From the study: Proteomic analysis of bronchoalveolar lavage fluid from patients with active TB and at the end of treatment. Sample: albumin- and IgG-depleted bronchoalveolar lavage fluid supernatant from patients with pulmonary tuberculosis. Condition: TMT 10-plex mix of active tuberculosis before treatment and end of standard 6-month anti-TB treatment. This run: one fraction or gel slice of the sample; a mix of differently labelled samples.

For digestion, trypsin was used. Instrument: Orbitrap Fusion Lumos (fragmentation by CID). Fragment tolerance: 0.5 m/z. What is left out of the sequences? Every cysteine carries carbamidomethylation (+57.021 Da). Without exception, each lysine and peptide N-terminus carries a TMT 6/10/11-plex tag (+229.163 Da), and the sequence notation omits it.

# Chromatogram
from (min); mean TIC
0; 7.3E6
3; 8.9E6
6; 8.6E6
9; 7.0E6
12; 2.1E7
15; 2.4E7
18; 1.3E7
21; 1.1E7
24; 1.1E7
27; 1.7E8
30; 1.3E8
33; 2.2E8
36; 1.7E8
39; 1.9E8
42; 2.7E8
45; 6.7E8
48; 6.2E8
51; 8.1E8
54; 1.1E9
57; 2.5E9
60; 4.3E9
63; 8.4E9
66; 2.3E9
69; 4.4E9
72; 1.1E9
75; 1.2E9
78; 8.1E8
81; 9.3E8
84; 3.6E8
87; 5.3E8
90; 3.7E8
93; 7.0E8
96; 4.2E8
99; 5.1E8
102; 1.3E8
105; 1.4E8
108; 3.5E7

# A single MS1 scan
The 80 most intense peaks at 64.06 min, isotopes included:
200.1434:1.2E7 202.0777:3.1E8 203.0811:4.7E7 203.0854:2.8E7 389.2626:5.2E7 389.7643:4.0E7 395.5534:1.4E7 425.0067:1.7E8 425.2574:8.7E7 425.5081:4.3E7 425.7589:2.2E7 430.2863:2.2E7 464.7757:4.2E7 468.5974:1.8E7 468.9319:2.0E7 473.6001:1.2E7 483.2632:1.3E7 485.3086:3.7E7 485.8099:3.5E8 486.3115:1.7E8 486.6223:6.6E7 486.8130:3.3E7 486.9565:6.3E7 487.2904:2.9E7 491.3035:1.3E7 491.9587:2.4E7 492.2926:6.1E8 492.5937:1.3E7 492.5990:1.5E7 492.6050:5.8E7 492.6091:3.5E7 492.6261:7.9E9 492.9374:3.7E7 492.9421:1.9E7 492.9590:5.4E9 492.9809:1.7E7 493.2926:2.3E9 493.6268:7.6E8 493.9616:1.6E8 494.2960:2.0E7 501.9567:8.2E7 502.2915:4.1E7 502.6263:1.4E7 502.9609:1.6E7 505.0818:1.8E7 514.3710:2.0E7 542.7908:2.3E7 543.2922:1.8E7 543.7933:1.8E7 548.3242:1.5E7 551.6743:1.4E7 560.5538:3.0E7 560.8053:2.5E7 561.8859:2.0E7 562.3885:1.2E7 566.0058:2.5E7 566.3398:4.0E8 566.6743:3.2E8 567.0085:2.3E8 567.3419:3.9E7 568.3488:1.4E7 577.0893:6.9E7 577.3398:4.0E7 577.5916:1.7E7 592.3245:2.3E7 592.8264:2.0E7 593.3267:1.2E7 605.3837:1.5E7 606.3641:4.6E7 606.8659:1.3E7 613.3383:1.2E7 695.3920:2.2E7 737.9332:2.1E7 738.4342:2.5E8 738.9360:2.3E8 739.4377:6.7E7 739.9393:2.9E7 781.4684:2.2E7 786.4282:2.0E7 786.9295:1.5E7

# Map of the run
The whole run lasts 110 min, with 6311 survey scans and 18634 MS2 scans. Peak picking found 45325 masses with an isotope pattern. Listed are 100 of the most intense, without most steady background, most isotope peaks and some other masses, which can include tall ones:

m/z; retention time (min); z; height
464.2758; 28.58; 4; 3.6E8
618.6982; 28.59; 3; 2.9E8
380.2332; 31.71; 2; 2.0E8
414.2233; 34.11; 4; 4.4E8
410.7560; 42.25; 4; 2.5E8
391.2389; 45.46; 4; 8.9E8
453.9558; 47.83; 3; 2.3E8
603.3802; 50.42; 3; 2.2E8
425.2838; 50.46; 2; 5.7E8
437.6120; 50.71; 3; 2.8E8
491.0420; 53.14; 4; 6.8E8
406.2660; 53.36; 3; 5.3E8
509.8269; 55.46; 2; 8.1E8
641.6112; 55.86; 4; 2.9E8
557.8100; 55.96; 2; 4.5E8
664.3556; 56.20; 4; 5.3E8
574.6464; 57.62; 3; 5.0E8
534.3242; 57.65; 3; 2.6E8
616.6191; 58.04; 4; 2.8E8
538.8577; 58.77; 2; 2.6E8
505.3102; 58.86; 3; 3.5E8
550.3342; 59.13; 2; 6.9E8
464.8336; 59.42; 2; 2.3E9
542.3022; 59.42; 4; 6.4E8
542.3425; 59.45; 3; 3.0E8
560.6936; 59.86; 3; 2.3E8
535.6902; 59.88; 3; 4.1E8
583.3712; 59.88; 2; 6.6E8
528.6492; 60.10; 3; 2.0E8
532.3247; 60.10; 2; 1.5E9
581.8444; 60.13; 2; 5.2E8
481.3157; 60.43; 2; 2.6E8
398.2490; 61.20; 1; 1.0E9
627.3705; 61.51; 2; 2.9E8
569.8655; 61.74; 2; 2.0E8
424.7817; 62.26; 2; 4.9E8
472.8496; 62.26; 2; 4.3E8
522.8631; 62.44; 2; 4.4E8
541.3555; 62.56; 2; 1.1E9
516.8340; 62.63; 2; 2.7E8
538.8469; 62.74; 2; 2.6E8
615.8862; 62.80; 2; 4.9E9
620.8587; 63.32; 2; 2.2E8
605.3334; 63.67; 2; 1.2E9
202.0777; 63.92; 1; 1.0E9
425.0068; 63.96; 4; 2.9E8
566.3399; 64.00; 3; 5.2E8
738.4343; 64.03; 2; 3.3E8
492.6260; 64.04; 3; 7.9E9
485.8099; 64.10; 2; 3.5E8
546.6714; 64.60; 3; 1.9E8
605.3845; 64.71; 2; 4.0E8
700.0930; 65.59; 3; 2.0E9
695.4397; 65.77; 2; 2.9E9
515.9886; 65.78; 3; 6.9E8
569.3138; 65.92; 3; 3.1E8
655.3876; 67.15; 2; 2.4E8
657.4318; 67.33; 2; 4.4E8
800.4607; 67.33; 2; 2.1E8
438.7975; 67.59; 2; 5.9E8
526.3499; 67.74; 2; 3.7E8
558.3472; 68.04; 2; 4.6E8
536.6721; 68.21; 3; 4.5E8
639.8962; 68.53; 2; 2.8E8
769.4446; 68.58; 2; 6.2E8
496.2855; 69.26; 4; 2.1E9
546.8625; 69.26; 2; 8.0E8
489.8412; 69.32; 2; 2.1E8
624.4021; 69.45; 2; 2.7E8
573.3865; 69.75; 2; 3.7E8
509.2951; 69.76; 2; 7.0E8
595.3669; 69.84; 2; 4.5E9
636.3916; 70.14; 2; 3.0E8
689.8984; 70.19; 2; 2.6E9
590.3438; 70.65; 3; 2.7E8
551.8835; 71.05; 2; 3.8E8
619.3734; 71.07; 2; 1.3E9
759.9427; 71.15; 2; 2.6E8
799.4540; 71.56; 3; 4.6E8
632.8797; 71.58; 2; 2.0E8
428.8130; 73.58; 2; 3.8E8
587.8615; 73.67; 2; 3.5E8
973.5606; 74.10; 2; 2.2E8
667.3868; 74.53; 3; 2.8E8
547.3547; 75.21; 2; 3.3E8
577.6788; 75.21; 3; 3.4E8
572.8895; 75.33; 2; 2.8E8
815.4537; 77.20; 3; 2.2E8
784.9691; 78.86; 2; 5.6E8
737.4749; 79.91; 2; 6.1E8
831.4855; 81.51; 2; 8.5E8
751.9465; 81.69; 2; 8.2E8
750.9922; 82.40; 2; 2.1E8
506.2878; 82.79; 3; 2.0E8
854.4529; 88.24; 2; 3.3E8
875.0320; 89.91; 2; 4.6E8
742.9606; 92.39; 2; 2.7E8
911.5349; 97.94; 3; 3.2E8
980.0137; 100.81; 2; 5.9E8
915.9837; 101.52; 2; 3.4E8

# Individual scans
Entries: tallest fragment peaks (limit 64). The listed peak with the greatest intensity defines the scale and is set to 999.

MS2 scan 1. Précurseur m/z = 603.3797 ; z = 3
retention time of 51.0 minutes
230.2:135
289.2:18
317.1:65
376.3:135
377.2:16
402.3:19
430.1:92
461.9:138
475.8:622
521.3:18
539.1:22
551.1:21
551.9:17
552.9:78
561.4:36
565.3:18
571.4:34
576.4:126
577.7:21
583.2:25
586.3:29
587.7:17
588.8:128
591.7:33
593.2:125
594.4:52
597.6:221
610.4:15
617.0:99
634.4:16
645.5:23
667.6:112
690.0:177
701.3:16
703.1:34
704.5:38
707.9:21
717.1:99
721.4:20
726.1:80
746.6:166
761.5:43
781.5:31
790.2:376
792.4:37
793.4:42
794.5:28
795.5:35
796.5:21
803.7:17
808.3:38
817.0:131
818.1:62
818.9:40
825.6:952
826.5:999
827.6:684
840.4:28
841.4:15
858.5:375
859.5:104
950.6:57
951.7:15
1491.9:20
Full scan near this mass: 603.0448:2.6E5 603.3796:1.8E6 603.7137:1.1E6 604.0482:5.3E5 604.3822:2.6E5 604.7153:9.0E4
Putative peptide: SIYKPGQTVK
How sure: near certain
From: Alpha-2-macroglobulin (A2M, P01023)
Labelled peaks:
475.8,b4(2+)
858.5,y6
597.6,p-H2O(3+)
690.0,y8(2+)
746.6,y9(2+)
376.3,y1
576.4,y3
593.2,b3
667.6,b8(2+)
859.5,y6+i
617.0,b7(2+)
717.1,b9(2+)
430.1,y6(2+) or b2
552.9,b6(2+)
317.1,b1
950.6,b4
761.5,y5
704.5,y4
840.4,y6-H2O
707.9,b9-H2O(2+)
1491.9,y9
377.2,y1+i
951.7,b4+i
841.4,y6-H2O+i

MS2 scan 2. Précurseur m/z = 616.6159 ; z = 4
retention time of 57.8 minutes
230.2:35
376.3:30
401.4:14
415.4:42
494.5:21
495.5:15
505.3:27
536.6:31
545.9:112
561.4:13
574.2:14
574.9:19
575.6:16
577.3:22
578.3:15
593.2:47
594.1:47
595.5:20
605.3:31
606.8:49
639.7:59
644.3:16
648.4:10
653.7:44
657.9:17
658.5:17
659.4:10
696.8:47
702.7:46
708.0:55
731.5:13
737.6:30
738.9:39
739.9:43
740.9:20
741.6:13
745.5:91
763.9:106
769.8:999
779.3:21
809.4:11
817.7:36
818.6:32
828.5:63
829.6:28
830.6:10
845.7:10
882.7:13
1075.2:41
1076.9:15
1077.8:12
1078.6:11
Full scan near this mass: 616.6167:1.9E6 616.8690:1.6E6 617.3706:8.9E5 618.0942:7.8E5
Putative peptide: LKECCEKPLLEK
How sure: near certain
From: Albumin (ALB, P02768)
Labelled peaks:
545.9,y9(3+) or b7(3+)
828.5,y5
376.3,y1
505.3,y2

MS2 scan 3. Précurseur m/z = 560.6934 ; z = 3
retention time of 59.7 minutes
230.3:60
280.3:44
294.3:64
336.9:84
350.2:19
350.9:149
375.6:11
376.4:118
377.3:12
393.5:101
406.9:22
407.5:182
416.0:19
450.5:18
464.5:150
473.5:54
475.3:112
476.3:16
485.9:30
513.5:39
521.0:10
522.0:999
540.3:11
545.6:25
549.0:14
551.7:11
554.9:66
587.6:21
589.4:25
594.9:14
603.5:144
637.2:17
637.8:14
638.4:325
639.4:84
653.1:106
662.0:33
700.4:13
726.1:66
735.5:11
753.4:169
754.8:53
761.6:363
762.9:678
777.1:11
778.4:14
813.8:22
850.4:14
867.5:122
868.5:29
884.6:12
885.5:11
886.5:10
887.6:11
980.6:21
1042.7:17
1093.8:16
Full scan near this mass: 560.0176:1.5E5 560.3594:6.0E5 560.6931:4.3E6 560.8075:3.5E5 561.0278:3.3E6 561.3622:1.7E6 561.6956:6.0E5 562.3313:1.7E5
Putative peptide: KLINDYVK
How sure: near certain
From: Alpha-1-antichymotrypsin (SERPINA3, P01011)
Labelled peaks:
522.0,b5(2+)
638.4,y3
407.5,b3(2+)
753.4,y4
464.5,b4(2+)
350.9,b2(2+)
603.5,b6(2+)
867.5,y5
376.4,y1
475.3,y2
653.1,b7(2+)
639.4,y3+i
554.9,p-H2O(3+)
294.3,b1(2+)
868.5,y5+i
587.6,b1
980.6,y6
476.3,y2+i
377.3,y1+i

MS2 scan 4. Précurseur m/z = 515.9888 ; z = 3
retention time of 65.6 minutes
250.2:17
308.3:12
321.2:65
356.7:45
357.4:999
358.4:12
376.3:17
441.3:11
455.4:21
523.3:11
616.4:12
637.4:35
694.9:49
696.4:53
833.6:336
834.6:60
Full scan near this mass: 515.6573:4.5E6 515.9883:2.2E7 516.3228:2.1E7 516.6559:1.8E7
Putative peptide: LRVDPVNFK
How sure: near certain
From: Hemoglobin subunit alpha (HBA1, P69905) (or a close relative)
Labelled peaks:
357.4,b4(2+)
833.6,y5
834.6,y5+i
696.4,b4-NH3
637.4,y3
455.4,b6(2+)
376.3,y1
523.3,y2

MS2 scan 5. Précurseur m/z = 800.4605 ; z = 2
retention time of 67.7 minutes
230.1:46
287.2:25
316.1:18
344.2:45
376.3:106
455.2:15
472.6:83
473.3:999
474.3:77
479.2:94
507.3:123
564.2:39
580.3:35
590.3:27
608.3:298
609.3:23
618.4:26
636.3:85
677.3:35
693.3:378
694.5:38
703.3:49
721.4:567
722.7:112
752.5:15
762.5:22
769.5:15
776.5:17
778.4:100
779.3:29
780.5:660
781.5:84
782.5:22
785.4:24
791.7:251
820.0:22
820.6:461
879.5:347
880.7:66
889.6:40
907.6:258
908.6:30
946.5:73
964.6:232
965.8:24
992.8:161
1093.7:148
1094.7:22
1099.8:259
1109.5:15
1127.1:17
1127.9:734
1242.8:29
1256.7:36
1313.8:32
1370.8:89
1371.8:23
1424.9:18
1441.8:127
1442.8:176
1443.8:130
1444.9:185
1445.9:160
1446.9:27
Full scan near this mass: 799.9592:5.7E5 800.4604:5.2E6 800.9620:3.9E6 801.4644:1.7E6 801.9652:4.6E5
Putative peptide: GGYTLVSGYPK
How sure: near certain
From: Hemopexin (HPX, P02790)
Labelled peaks:
473.3,y2
780.5,y5
721.4,b5
820.6,b6
693.3,y4
879.5,y6
608.3,b4
907.6,b7
791.7,p-H2O(2+)
964.6,b8
992.8,y7
1093.7,y8
507.3,b3
376.3,y1
479.2,a3
636.3,y3
781.5,y5+i
474.3,y2+i
946.5,b8-H2O
880.7,y6+i
703.3,b5-H2O
344.2,b2
889.6,b7-H2O
694.5,y4+i
1256.7,y9
580.3,a4
1313.8,y10
908.6,b7+i
590.3,b4-H2O
618.4,y3-H2O
287.2,b1
965.8,b8+i
609.3,b4+i
762.5,y5-H2O
1094.7,y8+i
1109.5,b9-H2O

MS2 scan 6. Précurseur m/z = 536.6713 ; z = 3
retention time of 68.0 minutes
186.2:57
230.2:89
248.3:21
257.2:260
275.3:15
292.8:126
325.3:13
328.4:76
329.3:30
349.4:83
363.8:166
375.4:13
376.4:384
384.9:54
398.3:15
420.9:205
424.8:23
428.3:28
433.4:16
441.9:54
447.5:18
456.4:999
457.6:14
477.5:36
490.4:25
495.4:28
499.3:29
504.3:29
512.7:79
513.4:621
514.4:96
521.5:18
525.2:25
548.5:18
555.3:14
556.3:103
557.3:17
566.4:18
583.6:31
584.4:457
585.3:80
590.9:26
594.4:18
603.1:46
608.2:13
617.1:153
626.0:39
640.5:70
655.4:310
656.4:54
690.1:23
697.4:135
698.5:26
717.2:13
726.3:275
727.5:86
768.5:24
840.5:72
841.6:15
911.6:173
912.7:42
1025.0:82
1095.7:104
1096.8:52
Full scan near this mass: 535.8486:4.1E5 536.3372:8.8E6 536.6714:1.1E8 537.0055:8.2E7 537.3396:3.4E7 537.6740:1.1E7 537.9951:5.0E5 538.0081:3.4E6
Putative peptide: VVAGVANALAHK
How sure: near certain
From: Hemoglobin subunit beta (HBB, P68871) (or a close relative)
Labelled peaks:
456.4,b8(2+)
513.4,y2
584.4,y3
376.4,y1
655.4,b5
726.3,b6
257.2,y2(2+)
420.9,b7(2+)
911.6,b8
363.8,b6(2+)
617.1,b11(2+)
697.4,y4
292.8,y3(2+)
1095.7,b10
556.3,b4
514.4,y2+i
349.4,y4(2+)
585.3,y3+i
840.5,b7
640.5,y11(2+)
656.4,b5+i
384.9,y5(2+)
441.9,y6(2+)
1096.8,b10+i
912.7,b8+i
477.5,y7(2+)
499.3,b3
495.4,y2-H2O
428.3,b2
590.9,y10(2+)
698.5,y4+i
768.5,y5
557.3,b4+i
841.6,b7+i

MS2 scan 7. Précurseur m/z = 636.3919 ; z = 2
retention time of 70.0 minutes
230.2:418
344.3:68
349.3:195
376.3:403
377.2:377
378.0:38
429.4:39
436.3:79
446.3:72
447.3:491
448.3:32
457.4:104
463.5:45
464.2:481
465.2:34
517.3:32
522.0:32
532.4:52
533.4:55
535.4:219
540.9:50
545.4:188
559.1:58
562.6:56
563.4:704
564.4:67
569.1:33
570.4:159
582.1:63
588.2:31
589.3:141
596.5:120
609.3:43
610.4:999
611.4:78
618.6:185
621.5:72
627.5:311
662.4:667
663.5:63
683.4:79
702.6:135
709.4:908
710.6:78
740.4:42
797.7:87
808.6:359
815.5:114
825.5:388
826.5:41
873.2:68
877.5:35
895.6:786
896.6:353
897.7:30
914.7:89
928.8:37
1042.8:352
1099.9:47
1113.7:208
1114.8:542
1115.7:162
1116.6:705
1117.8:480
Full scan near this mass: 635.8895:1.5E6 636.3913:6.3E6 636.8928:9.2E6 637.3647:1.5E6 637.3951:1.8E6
Putative peptide: FSVVYAK
How sure: near certain
From: Alpha-2-HS-glycoprotein (AHSG, P02765)
Labelled peaks:
610.4,y3
709.4,y4
895.6,y6
563.4,b3
662.4,b4
447.3,y2
464.2,b2
376.3,y1
825.5,b5
808.6,y5
627.5,p-H2O(2+)
535.4,a3
349.3,a1
545.4,b3-H2O
436.3,a2
611.4,y3+i
446.3,b2-H2O
564.4,b3+i
663.5,b4+i
826.5,b5+i
429.4,y2-H2O
877.5,y6-H2O
465.2,b2+i

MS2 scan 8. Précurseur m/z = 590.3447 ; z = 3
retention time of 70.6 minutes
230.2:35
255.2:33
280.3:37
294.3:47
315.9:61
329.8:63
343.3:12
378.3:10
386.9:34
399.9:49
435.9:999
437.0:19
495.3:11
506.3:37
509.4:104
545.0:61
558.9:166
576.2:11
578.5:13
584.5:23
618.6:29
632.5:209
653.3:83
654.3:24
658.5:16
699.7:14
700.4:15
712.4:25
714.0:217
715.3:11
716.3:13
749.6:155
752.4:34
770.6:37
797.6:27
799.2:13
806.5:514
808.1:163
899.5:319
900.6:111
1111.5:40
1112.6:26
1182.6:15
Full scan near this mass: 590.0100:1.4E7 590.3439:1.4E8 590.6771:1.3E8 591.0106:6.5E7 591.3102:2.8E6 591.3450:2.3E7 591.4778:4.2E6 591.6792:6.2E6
Putative peptide: KAPDFVFYAPR
How sure: near certain
From: Ezrin (EZR, P15311) (or a close relative)
Labelled peaks:
435.9,b4(2+)
899.5,y7
714.0,b8(2+)
632.5,b7(2+)
558.9,b6(2+)
749.6,b9(2+)
900.6,y7+i
509.4,b5(2+)
653.3,y5
329.8,b2(2+)
294.3,b1(2+)
1111.5,y9
506.3,y4
752.4,y6
255.2,y2-NH3
1112.6,y9+i
654.3,y5+i
584.5,p-H2O(3+)
658.5,b2
1182.6,y10

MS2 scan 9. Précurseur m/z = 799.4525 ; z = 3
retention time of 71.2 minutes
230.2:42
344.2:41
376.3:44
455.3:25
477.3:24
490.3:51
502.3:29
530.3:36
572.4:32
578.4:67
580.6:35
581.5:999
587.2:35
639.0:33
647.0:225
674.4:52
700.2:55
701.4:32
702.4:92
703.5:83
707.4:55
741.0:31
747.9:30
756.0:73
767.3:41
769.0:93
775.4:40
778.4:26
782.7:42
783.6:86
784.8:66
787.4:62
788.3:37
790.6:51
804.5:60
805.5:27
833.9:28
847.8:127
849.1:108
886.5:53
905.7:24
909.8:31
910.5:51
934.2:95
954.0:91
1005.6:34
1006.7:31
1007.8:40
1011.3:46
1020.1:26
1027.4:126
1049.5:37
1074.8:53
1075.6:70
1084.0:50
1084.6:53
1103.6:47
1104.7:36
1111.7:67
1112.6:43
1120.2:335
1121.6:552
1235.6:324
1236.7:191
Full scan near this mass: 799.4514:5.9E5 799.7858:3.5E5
Putative peptide: NWGLSVYADKPETTK
How sure: near certain
From: Alpha-1-acid glycoprotein 1 (ORM1, P02763)
Labelled peaks:
581.5,y6(2+)
1235.6,b9
1236.7,b9+i
1027.4,y14(2+)
849.1,y11(2+)
934.2,y13(2+)
756.0,y9(2+)
578.4,y3
804.5,y5
707.4,y4
886.5,b6
674.4,y8(2+)
1103.6,b8-NH3
376.3,y1
344.2,b1
1049.5,b7
1104.7,b8-NH3+i
530.3,b2
587.2,b3
639.0,y7(2+)
502.3,a2
477.3,y2
905.7,y12(2+)

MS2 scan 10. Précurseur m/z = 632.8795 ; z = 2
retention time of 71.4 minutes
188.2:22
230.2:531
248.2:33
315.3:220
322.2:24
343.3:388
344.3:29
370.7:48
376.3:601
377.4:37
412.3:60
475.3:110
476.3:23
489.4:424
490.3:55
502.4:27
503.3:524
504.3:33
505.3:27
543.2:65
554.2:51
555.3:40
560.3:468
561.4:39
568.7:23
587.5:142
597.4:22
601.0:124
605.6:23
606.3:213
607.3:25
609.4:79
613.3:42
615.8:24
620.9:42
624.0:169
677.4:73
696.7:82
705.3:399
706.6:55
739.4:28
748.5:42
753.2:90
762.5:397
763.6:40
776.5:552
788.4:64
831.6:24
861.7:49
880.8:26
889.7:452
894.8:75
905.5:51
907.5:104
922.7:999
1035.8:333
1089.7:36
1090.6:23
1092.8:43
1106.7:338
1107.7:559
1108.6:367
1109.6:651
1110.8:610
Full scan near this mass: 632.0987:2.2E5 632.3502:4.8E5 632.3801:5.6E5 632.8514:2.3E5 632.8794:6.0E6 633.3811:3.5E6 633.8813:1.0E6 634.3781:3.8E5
Putative peptide: LCMAALK
How sure: very likely
From: Vitamin D-binding protein (GC, P02774)
Labelled peaks:
922.7,y6
376.3,y1
776.5,b5
503.3,b2
560.3,y3
489.4,y2
705.3,b4
762.5,y5
343.3,b1
315.3,a1
606.3,a3
624.0,p-H2O(2+)
475.3,a2
677.4,a4
490.3,y2+i
905.5,y6-NH3
748.5,a5
763.6,y5+i
561.4,y3+i
377.4,y1+i
504.3,b2+i

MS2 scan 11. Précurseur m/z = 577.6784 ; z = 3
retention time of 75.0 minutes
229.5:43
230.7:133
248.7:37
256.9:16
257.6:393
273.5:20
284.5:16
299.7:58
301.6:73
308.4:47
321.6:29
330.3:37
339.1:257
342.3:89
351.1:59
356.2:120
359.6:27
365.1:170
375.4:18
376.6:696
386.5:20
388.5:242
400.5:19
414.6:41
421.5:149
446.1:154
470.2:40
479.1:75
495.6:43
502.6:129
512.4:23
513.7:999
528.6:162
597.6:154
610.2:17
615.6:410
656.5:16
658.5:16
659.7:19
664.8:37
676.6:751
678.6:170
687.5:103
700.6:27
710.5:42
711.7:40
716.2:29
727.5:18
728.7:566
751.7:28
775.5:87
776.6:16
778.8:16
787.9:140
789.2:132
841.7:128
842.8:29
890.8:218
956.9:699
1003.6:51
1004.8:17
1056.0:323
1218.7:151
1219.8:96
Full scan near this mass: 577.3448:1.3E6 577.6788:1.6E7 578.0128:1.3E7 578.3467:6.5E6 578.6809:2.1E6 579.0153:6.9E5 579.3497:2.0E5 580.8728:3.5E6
Putative peptide: ALNSIIDVYHK
How sure: near certain
From: Protein S100-A8 (S100A8, P05109)
Labelled peaks:
513.7,y2
676.6,y3
956.9,b7
376.6,y1
728.7,b5
615.6,b4
257.6,y2(2+)
1056.0,b8
339.1,y3(2+)
388.5,y4(2+)
890.8,y5
678.6,b10(2+)
365.1,b5(2+)
528.6,b3
446.1,y5(2+)
597.6,b4-H2O
421.5,b6(2+)
502.6,y6(2+)
841.7,b6
356.2,b5-H2O(2+)
479.1,b7(2+)
301.6,b1
495.6,y2-H2O
414.6,b2
711.7,b5-NH3
470.2,b7-H2O(2+)
716.2,y10(2+)
842.8,b6+i
359.6,y1-NH3
273.5,a1

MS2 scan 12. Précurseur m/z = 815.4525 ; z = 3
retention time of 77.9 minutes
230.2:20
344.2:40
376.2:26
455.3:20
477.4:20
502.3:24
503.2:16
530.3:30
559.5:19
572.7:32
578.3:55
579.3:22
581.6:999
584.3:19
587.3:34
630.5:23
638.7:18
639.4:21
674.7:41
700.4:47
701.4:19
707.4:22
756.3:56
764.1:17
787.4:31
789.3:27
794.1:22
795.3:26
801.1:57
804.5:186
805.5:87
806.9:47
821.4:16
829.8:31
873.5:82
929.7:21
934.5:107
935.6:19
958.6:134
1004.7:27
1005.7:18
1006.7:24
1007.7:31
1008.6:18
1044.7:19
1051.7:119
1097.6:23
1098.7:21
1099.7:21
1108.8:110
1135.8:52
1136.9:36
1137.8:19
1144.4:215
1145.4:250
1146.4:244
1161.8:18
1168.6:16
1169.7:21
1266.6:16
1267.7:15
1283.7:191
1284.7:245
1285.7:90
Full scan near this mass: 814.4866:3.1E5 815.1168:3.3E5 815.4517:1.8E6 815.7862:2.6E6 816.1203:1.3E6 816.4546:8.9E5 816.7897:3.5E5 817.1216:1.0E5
Putative peptide: NWGLSFYADKPETTK
How sure: near certain
From: Alpha-1-acid glycoprotein 2 (ORM2, P19652)
Labelled peaks:
581.6,y6(2+)
1283.7,b9
804.5,y5
934.5,b6
805.5,y5+i
873.5,y11(2+)
578.3,y3
700.4,b4
344.2,b1
587.3,b3
530.3,b2
376.2,y1
502.3,a2
1097.6,b7
707.4,y4
579.3,y3+i
929.7,y12(2+)
477.4,y2
701.4,b4+i
935.6,b6+i
1168.6,b8

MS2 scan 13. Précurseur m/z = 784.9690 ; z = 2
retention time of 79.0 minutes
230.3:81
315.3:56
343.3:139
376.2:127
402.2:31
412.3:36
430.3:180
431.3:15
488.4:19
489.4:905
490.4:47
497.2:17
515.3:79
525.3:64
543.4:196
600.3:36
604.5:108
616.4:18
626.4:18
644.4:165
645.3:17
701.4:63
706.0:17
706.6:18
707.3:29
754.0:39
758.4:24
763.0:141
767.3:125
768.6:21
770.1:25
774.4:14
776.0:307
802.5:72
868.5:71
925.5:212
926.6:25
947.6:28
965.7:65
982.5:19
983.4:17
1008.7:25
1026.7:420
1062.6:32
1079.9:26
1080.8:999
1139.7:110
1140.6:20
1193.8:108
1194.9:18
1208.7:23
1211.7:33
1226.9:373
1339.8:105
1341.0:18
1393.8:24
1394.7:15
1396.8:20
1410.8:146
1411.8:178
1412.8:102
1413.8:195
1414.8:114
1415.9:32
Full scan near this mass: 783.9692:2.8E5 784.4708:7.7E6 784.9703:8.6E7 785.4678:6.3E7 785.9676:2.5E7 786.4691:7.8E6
Putative peptide: LSITGTYDLK
How sure: near certain
From: Alpha-1-antitrypsin (SERPINA1, P01009)
Labelled peaks:
489.4,y2
1026.7,y7
1226.9,y9
776.0,p-H2O(2+)
925.5,y6
543.4,b3
430.3,b2
644.4,b4
343.3,b1
376.2,y1
767.3,y4
1139.7,y8
1193.8,b9
604.5,y3
515.3,a3
802.5,b6
868.5,y5
965.7,b7
525.3,b3-H2O
701.4,b5
315.3,a1
490.4,y2+i
412.3,b2-H2O
1062.6,b8-H2O
402.2,a2
947.6,b7-H2O
926.6,y6+i
1008.7,y7-H2O
1208.7,y9-H2O
1140.6,y8+i
626.4,b4-H2O
1194.9,b9+i
645.3,b4+i
431.3,b2+i

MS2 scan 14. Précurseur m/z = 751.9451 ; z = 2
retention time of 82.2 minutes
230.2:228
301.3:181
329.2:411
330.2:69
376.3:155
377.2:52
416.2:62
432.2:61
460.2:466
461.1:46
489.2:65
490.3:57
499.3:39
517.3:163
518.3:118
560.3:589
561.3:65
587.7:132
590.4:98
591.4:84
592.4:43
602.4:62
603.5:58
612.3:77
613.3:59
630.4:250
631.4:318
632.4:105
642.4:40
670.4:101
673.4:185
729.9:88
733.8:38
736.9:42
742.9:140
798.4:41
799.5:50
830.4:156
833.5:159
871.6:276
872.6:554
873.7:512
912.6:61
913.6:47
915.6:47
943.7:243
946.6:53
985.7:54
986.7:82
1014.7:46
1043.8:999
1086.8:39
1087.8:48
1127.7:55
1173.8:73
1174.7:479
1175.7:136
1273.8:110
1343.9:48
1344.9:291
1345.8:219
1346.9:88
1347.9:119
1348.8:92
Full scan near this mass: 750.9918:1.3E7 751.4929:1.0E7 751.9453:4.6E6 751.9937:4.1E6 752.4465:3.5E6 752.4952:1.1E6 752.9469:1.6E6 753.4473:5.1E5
Putative peptide: VMPICLPSK
How sure: near certain
From: Haptoglobin (HP, P00738) (or a close relative)
Labelled peaks:
1043.8,y7
560.3,y3
1174.7,y8
460.2,b2
329.2,b1
943.7,b6
673.4,y4
301.3,a1
833.5,y5
830.4,b5
376.3,y1
742.9,p-H2O(2+)
1175.7,y8+i
587.7,y8(2+)
670.4,b4
561.3,y3+i
432.2,a2
1127.7,b8
946.6,y6
377.2,y1+i
915.6,a6
461.1,b2+i
642.4,a4

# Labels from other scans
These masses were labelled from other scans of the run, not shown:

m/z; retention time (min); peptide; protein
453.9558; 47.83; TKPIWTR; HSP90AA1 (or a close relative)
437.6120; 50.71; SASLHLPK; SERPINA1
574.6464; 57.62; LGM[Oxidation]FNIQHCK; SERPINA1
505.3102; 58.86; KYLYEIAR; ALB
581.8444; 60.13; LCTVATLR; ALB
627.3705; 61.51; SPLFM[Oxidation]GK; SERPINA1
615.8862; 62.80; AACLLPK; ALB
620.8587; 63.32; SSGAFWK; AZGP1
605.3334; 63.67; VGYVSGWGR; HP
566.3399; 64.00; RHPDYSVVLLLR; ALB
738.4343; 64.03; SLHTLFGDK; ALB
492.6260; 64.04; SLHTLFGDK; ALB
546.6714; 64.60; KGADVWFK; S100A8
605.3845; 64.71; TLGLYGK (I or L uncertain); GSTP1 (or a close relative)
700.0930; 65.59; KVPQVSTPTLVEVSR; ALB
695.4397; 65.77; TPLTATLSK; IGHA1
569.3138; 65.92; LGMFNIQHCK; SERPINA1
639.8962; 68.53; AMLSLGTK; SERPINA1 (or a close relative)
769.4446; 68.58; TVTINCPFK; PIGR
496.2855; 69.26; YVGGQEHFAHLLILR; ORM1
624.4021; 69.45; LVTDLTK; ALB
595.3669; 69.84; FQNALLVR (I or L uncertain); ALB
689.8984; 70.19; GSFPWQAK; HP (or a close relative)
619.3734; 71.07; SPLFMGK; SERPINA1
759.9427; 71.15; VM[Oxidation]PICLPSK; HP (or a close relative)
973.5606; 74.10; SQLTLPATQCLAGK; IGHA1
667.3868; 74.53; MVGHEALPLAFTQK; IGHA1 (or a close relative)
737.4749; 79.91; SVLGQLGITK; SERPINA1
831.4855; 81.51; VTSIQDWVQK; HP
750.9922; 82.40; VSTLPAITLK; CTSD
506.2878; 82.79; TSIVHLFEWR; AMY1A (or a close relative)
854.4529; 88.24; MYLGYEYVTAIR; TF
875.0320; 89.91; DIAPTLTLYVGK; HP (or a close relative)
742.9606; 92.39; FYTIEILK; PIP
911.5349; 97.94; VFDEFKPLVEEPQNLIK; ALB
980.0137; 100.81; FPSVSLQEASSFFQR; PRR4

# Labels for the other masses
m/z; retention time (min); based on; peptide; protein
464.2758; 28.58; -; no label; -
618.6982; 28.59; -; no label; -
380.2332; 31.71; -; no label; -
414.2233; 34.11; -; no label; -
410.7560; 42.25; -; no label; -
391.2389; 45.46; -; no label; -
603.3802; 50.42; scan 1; SIYKPGQTVK; A2M
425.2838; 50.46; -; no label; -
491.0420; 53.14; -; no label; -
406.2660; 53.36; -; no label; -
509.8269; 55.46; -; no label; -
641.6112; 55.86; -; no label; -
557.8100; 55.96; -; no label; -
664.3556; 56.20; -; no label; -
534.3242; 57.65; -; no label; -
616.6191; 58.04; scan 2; LKECCEKPLLEK; ALB
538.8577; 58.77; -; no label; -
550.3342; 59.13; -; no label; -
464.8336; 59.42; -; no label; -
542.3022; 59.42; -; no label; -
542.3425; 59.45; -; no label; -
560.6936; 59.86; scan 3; KLINDYVK; SERPINA3
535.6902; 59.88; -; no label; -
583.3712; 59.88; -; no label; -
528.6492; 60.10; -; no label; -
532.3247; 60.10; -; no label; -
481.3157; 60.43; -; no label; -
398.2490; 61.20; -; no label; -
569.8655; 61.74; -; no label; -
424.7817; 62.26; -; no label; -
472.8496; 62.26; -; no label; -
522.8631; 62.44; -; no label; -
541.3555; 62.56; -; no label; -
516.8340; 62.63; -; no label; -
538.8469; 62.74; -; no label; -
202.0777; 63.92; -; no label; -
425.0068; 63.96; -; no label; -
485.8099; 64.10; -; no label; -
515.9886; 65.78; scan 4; LRVDPVNFK; HBA1 (or a close relative)
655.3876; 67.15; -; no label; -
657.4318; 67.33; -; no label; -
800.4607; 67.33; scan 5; GGYTLVSGYPK; HPX
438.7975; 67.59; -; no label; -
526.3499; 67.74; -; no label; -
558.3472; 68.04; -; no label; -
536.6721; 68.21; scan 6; VVAGVANALAHK; HBB (or a close relative)
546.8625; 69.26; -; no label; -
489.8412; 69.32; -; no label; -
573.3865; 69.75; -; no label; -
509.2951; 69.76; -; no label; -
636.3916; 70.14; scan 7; FSVVYAK; AHSG
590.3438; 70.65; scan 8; KAPDFVFYAPR; EZR (or a close relative)
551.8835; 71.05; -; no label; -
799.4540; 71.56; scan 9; NWGLSVYADKPETTK; ORM1
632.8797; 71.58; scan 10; LCMAALK; GC
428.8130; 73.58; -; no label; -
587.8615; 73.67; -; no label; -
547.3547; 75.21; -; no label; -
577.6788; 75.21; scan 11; ALNSIIDVYHK; S100A8
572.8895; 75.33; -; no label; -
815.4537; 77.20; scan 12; NWGLSFYADKPETTK; ORM2
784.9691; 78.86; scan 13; LSITGTYDLK; SERPINA1
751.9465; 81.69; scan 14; VMPICLPSK; HP (or a close relative)
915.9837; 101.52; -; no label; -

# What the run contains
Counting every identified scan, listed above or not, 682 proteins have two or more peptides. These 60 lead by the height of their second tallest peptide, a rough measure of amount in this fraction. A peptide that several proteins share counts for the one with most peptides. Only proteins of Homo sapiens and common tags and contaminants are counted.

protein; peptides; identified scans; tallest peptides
Albumin (ALB, P02768); 66; 213; 7.9E9 4.9E9 4.5E9
Immunoglobulin heavy constant alpha 1 (IGHA1, P01876); 50; 99; 3.7E9 2.9E9 2.8E8
Haptoglobin (HP, P00738); 26; 72; 2.6E9 1.2E9 8.5E8
Hemoglobin subunit beta (HBB, P68871); 15; 57; 1.0E9 8.0E8 4.5E8
Alpha-1-antitrypsin (SERPINA1, P01009); 39; 85; 1.3E9 6.1E8 5.6E8
Hemoglobin subunit alpha (HBA1, P69905); 27; 48; 6.9E8 5.4E8 1.6E8
Alpha-1-acid glycoprotein 1 (ORM1, P02763); 11; 30; 2.1E9 4.6E8 2.1E7
Hemopexin (HPX, P02790); 28; 46; 2.9E8 2.1E8 7.5E7
Protein S100-A8 (S100A8, P05109); 5; 12; 3.4E8 1.9E8 9.5E6
Serotransferrin (TF, P02787); 56; 103; 3.3E8 1.8E8 1.7E8
Alpha-2-macroglobulin (A2M, P01023); 57; 87; 2.2E8 1.7E8 9.6E7
Vitamin D-binding protein (GC, P02774); 19; 24; 2.0E8 1.7E8 8.7E7
Alpha-1-antichymotrypsin (SERPINA3, P01011); 16; 21; 2.3E8 1.7E8 2.2E7
Gelsolin (GSN, P06396); 19; 23; 2.2E8 1.5E8 3.3E7
Plastin-2 (LCP1, P13796); 22; 36; 1.5E8 1.3E8 8.6E7
Polymeric immunoglobulin receptor (PIGR, P01833); 25; 33; 6.2E8 1.3E8 1.2E8
Immunoglobulin lambda-1 light chain (P0DOX8) (or a close relative); 12; 20; 1.8E8 1.2E8 1.3E7
Ezrin (EZR, P15311); 12; 15; 2.7E8 1.2E8 3.1E7
Immunoglobulin gamma-1 heavy chain (P0DOX5); 17; 20; 1.9E8 1.1E8 1.4E7
Immunoglobulin mu heavy chain (P0DOX6); 14; 18; 1.8E8 1.0E8 4.5E7
14-3-3 protein zeta/delta (YWHAZ, P63104); 4; 5; 2.1E8 9.4E7 1.7E7
Glutathione S-transferase A1 (GSTA1, P08263); 7; 8; 1.2E8 9.0E7 3.2E7
Complement C3 (C3, P01024); 45; 51; 1.2E8 8.7E7 8.6E7
Mucin-5B (MUC5B, Q9HC84); 26; 35; 1.2E8 8.5E7 2.2E7
Cathepsin D (CTSD, P07339); 18; 29; 2.1E8 8.4E7 3.7E7
Alpha-1B-glycoprotein (A1BG, P04217); 16; 21; 1.6E8 8.2E7 7.8E7
Aldehyde dehydrogenase, dimeric NADP-preferring (ALDH3A1, P30838); 12; 21; 9.8E7 8.0E7 1.7E7
Heat shock protein HSP 90-alpha (HSP90AA1, P07900); 14; 18; 2.3E8 7.7E7 5.5E7
Annexin A1 (ANXA1, P04083); 13; 17; 8.3E7 7.6E7 1.9E7
Immunoglobulin J chain (JCHAIN, P01591); 4; 4; 1.3E8 7.4E7 6.0E6
Peroxiredoxin-1 (PRDX1, Q06830); 5; 7; 7.6E7 6.9E7 4.1E6
Antithrombin-III (SERPINC1, P01008); 19; 27; 9.0E7 6.3E7 2.9E7
Protein S100-A9 (S100A9, P06702); 5; 6; 7.0E7 6.0E7 3.6E7
BPI fold-containing family B member 1 (BPIFB1, Q8TDL5); 24; 27; 5.6E7 5.3E7 2.0E7
Napsin-A (NAPSA, O96009); 7; 7; 7.6E7 5.0E7 1.2E7
Glutathione S-transferase P (GSTP1, P09211); 12; 17; 4.0E8 4.6E7 3.5E7
Alpha-amylase 1A (AMY1A, P0DUB6); 30; 43; 2.0E8 4.4E7 2.9E7
Immunoglobulin kappa constant (IGKC, P01834); 14; 26; 5.6E7 3.9E7 2.7E7
Lactotransferrin (LTF, P02788); 25; 28; 5.4E7 3.6E7 2.7E7
Prosaposin (PSAP, P07602); 12; 12; 4.4E7 3.6E7 2.8E6
Transmembrane glycoprotein NMB (GPNMB, Q14956); 3; 4; 1.3E8 3.6E7 4.8E6
Phosphoglycerate kinase 1 (PGK1, P00558); 13; 14; 3.5E7 3.3E7 1.7E7
Complement factor B (CFB, P00751); 13; 13; 1.6E8 3.1E7 1.2E7
All-trans-retinol dehydrogenase [NAD(+)] ADH7 (ADH7, P40394); 7; 8; 3.8E7 2.9E7 2.8E7
Transaldolase (TALDO1, P37837); 6; 6; 4.1E7 2.9E7 2.7E7
Heat shock cognate 71 kDa protein (HSPA8, P11142); 10; 13; 3.0E7 2.8E7 5.5E6
Pulmonary surfactant-associated protein B (SFTPB, P07988); 11; 12; 2.8E7 2.8E7 1.8E7
Leukotriene A-4 hydrolase (LTA4H, P09960); 17; 21; 7.8E7 2.7E7 2.0E7
Transketolase (TKT, P29401); 15; 16; 6.0E7 2.7E7 9.0E6
Heat shock protein HSP 90-beta (HSP90AB1, P08238); 7; 7; 3.4E7 2.7E7 2.9E6
Keratin, type II cytoskeletal 1 (KRT1, P04264), a common contaminant; 6; 7; 3.1E7 2.6E7 5.6E6
Kininogen-1 (KNG1, P01042); 11; 11; 5.7E7 2.5E7 1.0E7
Plasma protease C1 inhibitor (SERPING1, P05155); 18; 21; 4.7E7 2.4E7 1.5E7
Intercellular adhesion molecule 1 (ICAM1, P05362); 6; 7; 2.7E7 2.4E7 8.7E6
L-lactate dehydrogenase B chain (LDHB, P07195); 5; 7; 3.0E7 2.4E7 2.2E7
Dipeptidyl peptidase 1 (CTSC, P53634); 6; 6; 4.7E7 2.3E7 8.2E6
Apolipoprotein A-I (APOA1, P02647); 7; 17; 3.3E7 2.2E7 1.6E7
Leukocyte elastase inhibitor (SERPINB1, P30740); 9; 11; 2.5E7 2.2E7 7.4E6
Peroxiredoxin-6 (PRDX6, P30041); 5; 6; 2.3E7 2.2E7 1.1E7
Actin, cytoplasmic 2 (ACTG1, P63261) (or a close relative); 12; 19; 2.6E7 2.1E7 9.6E6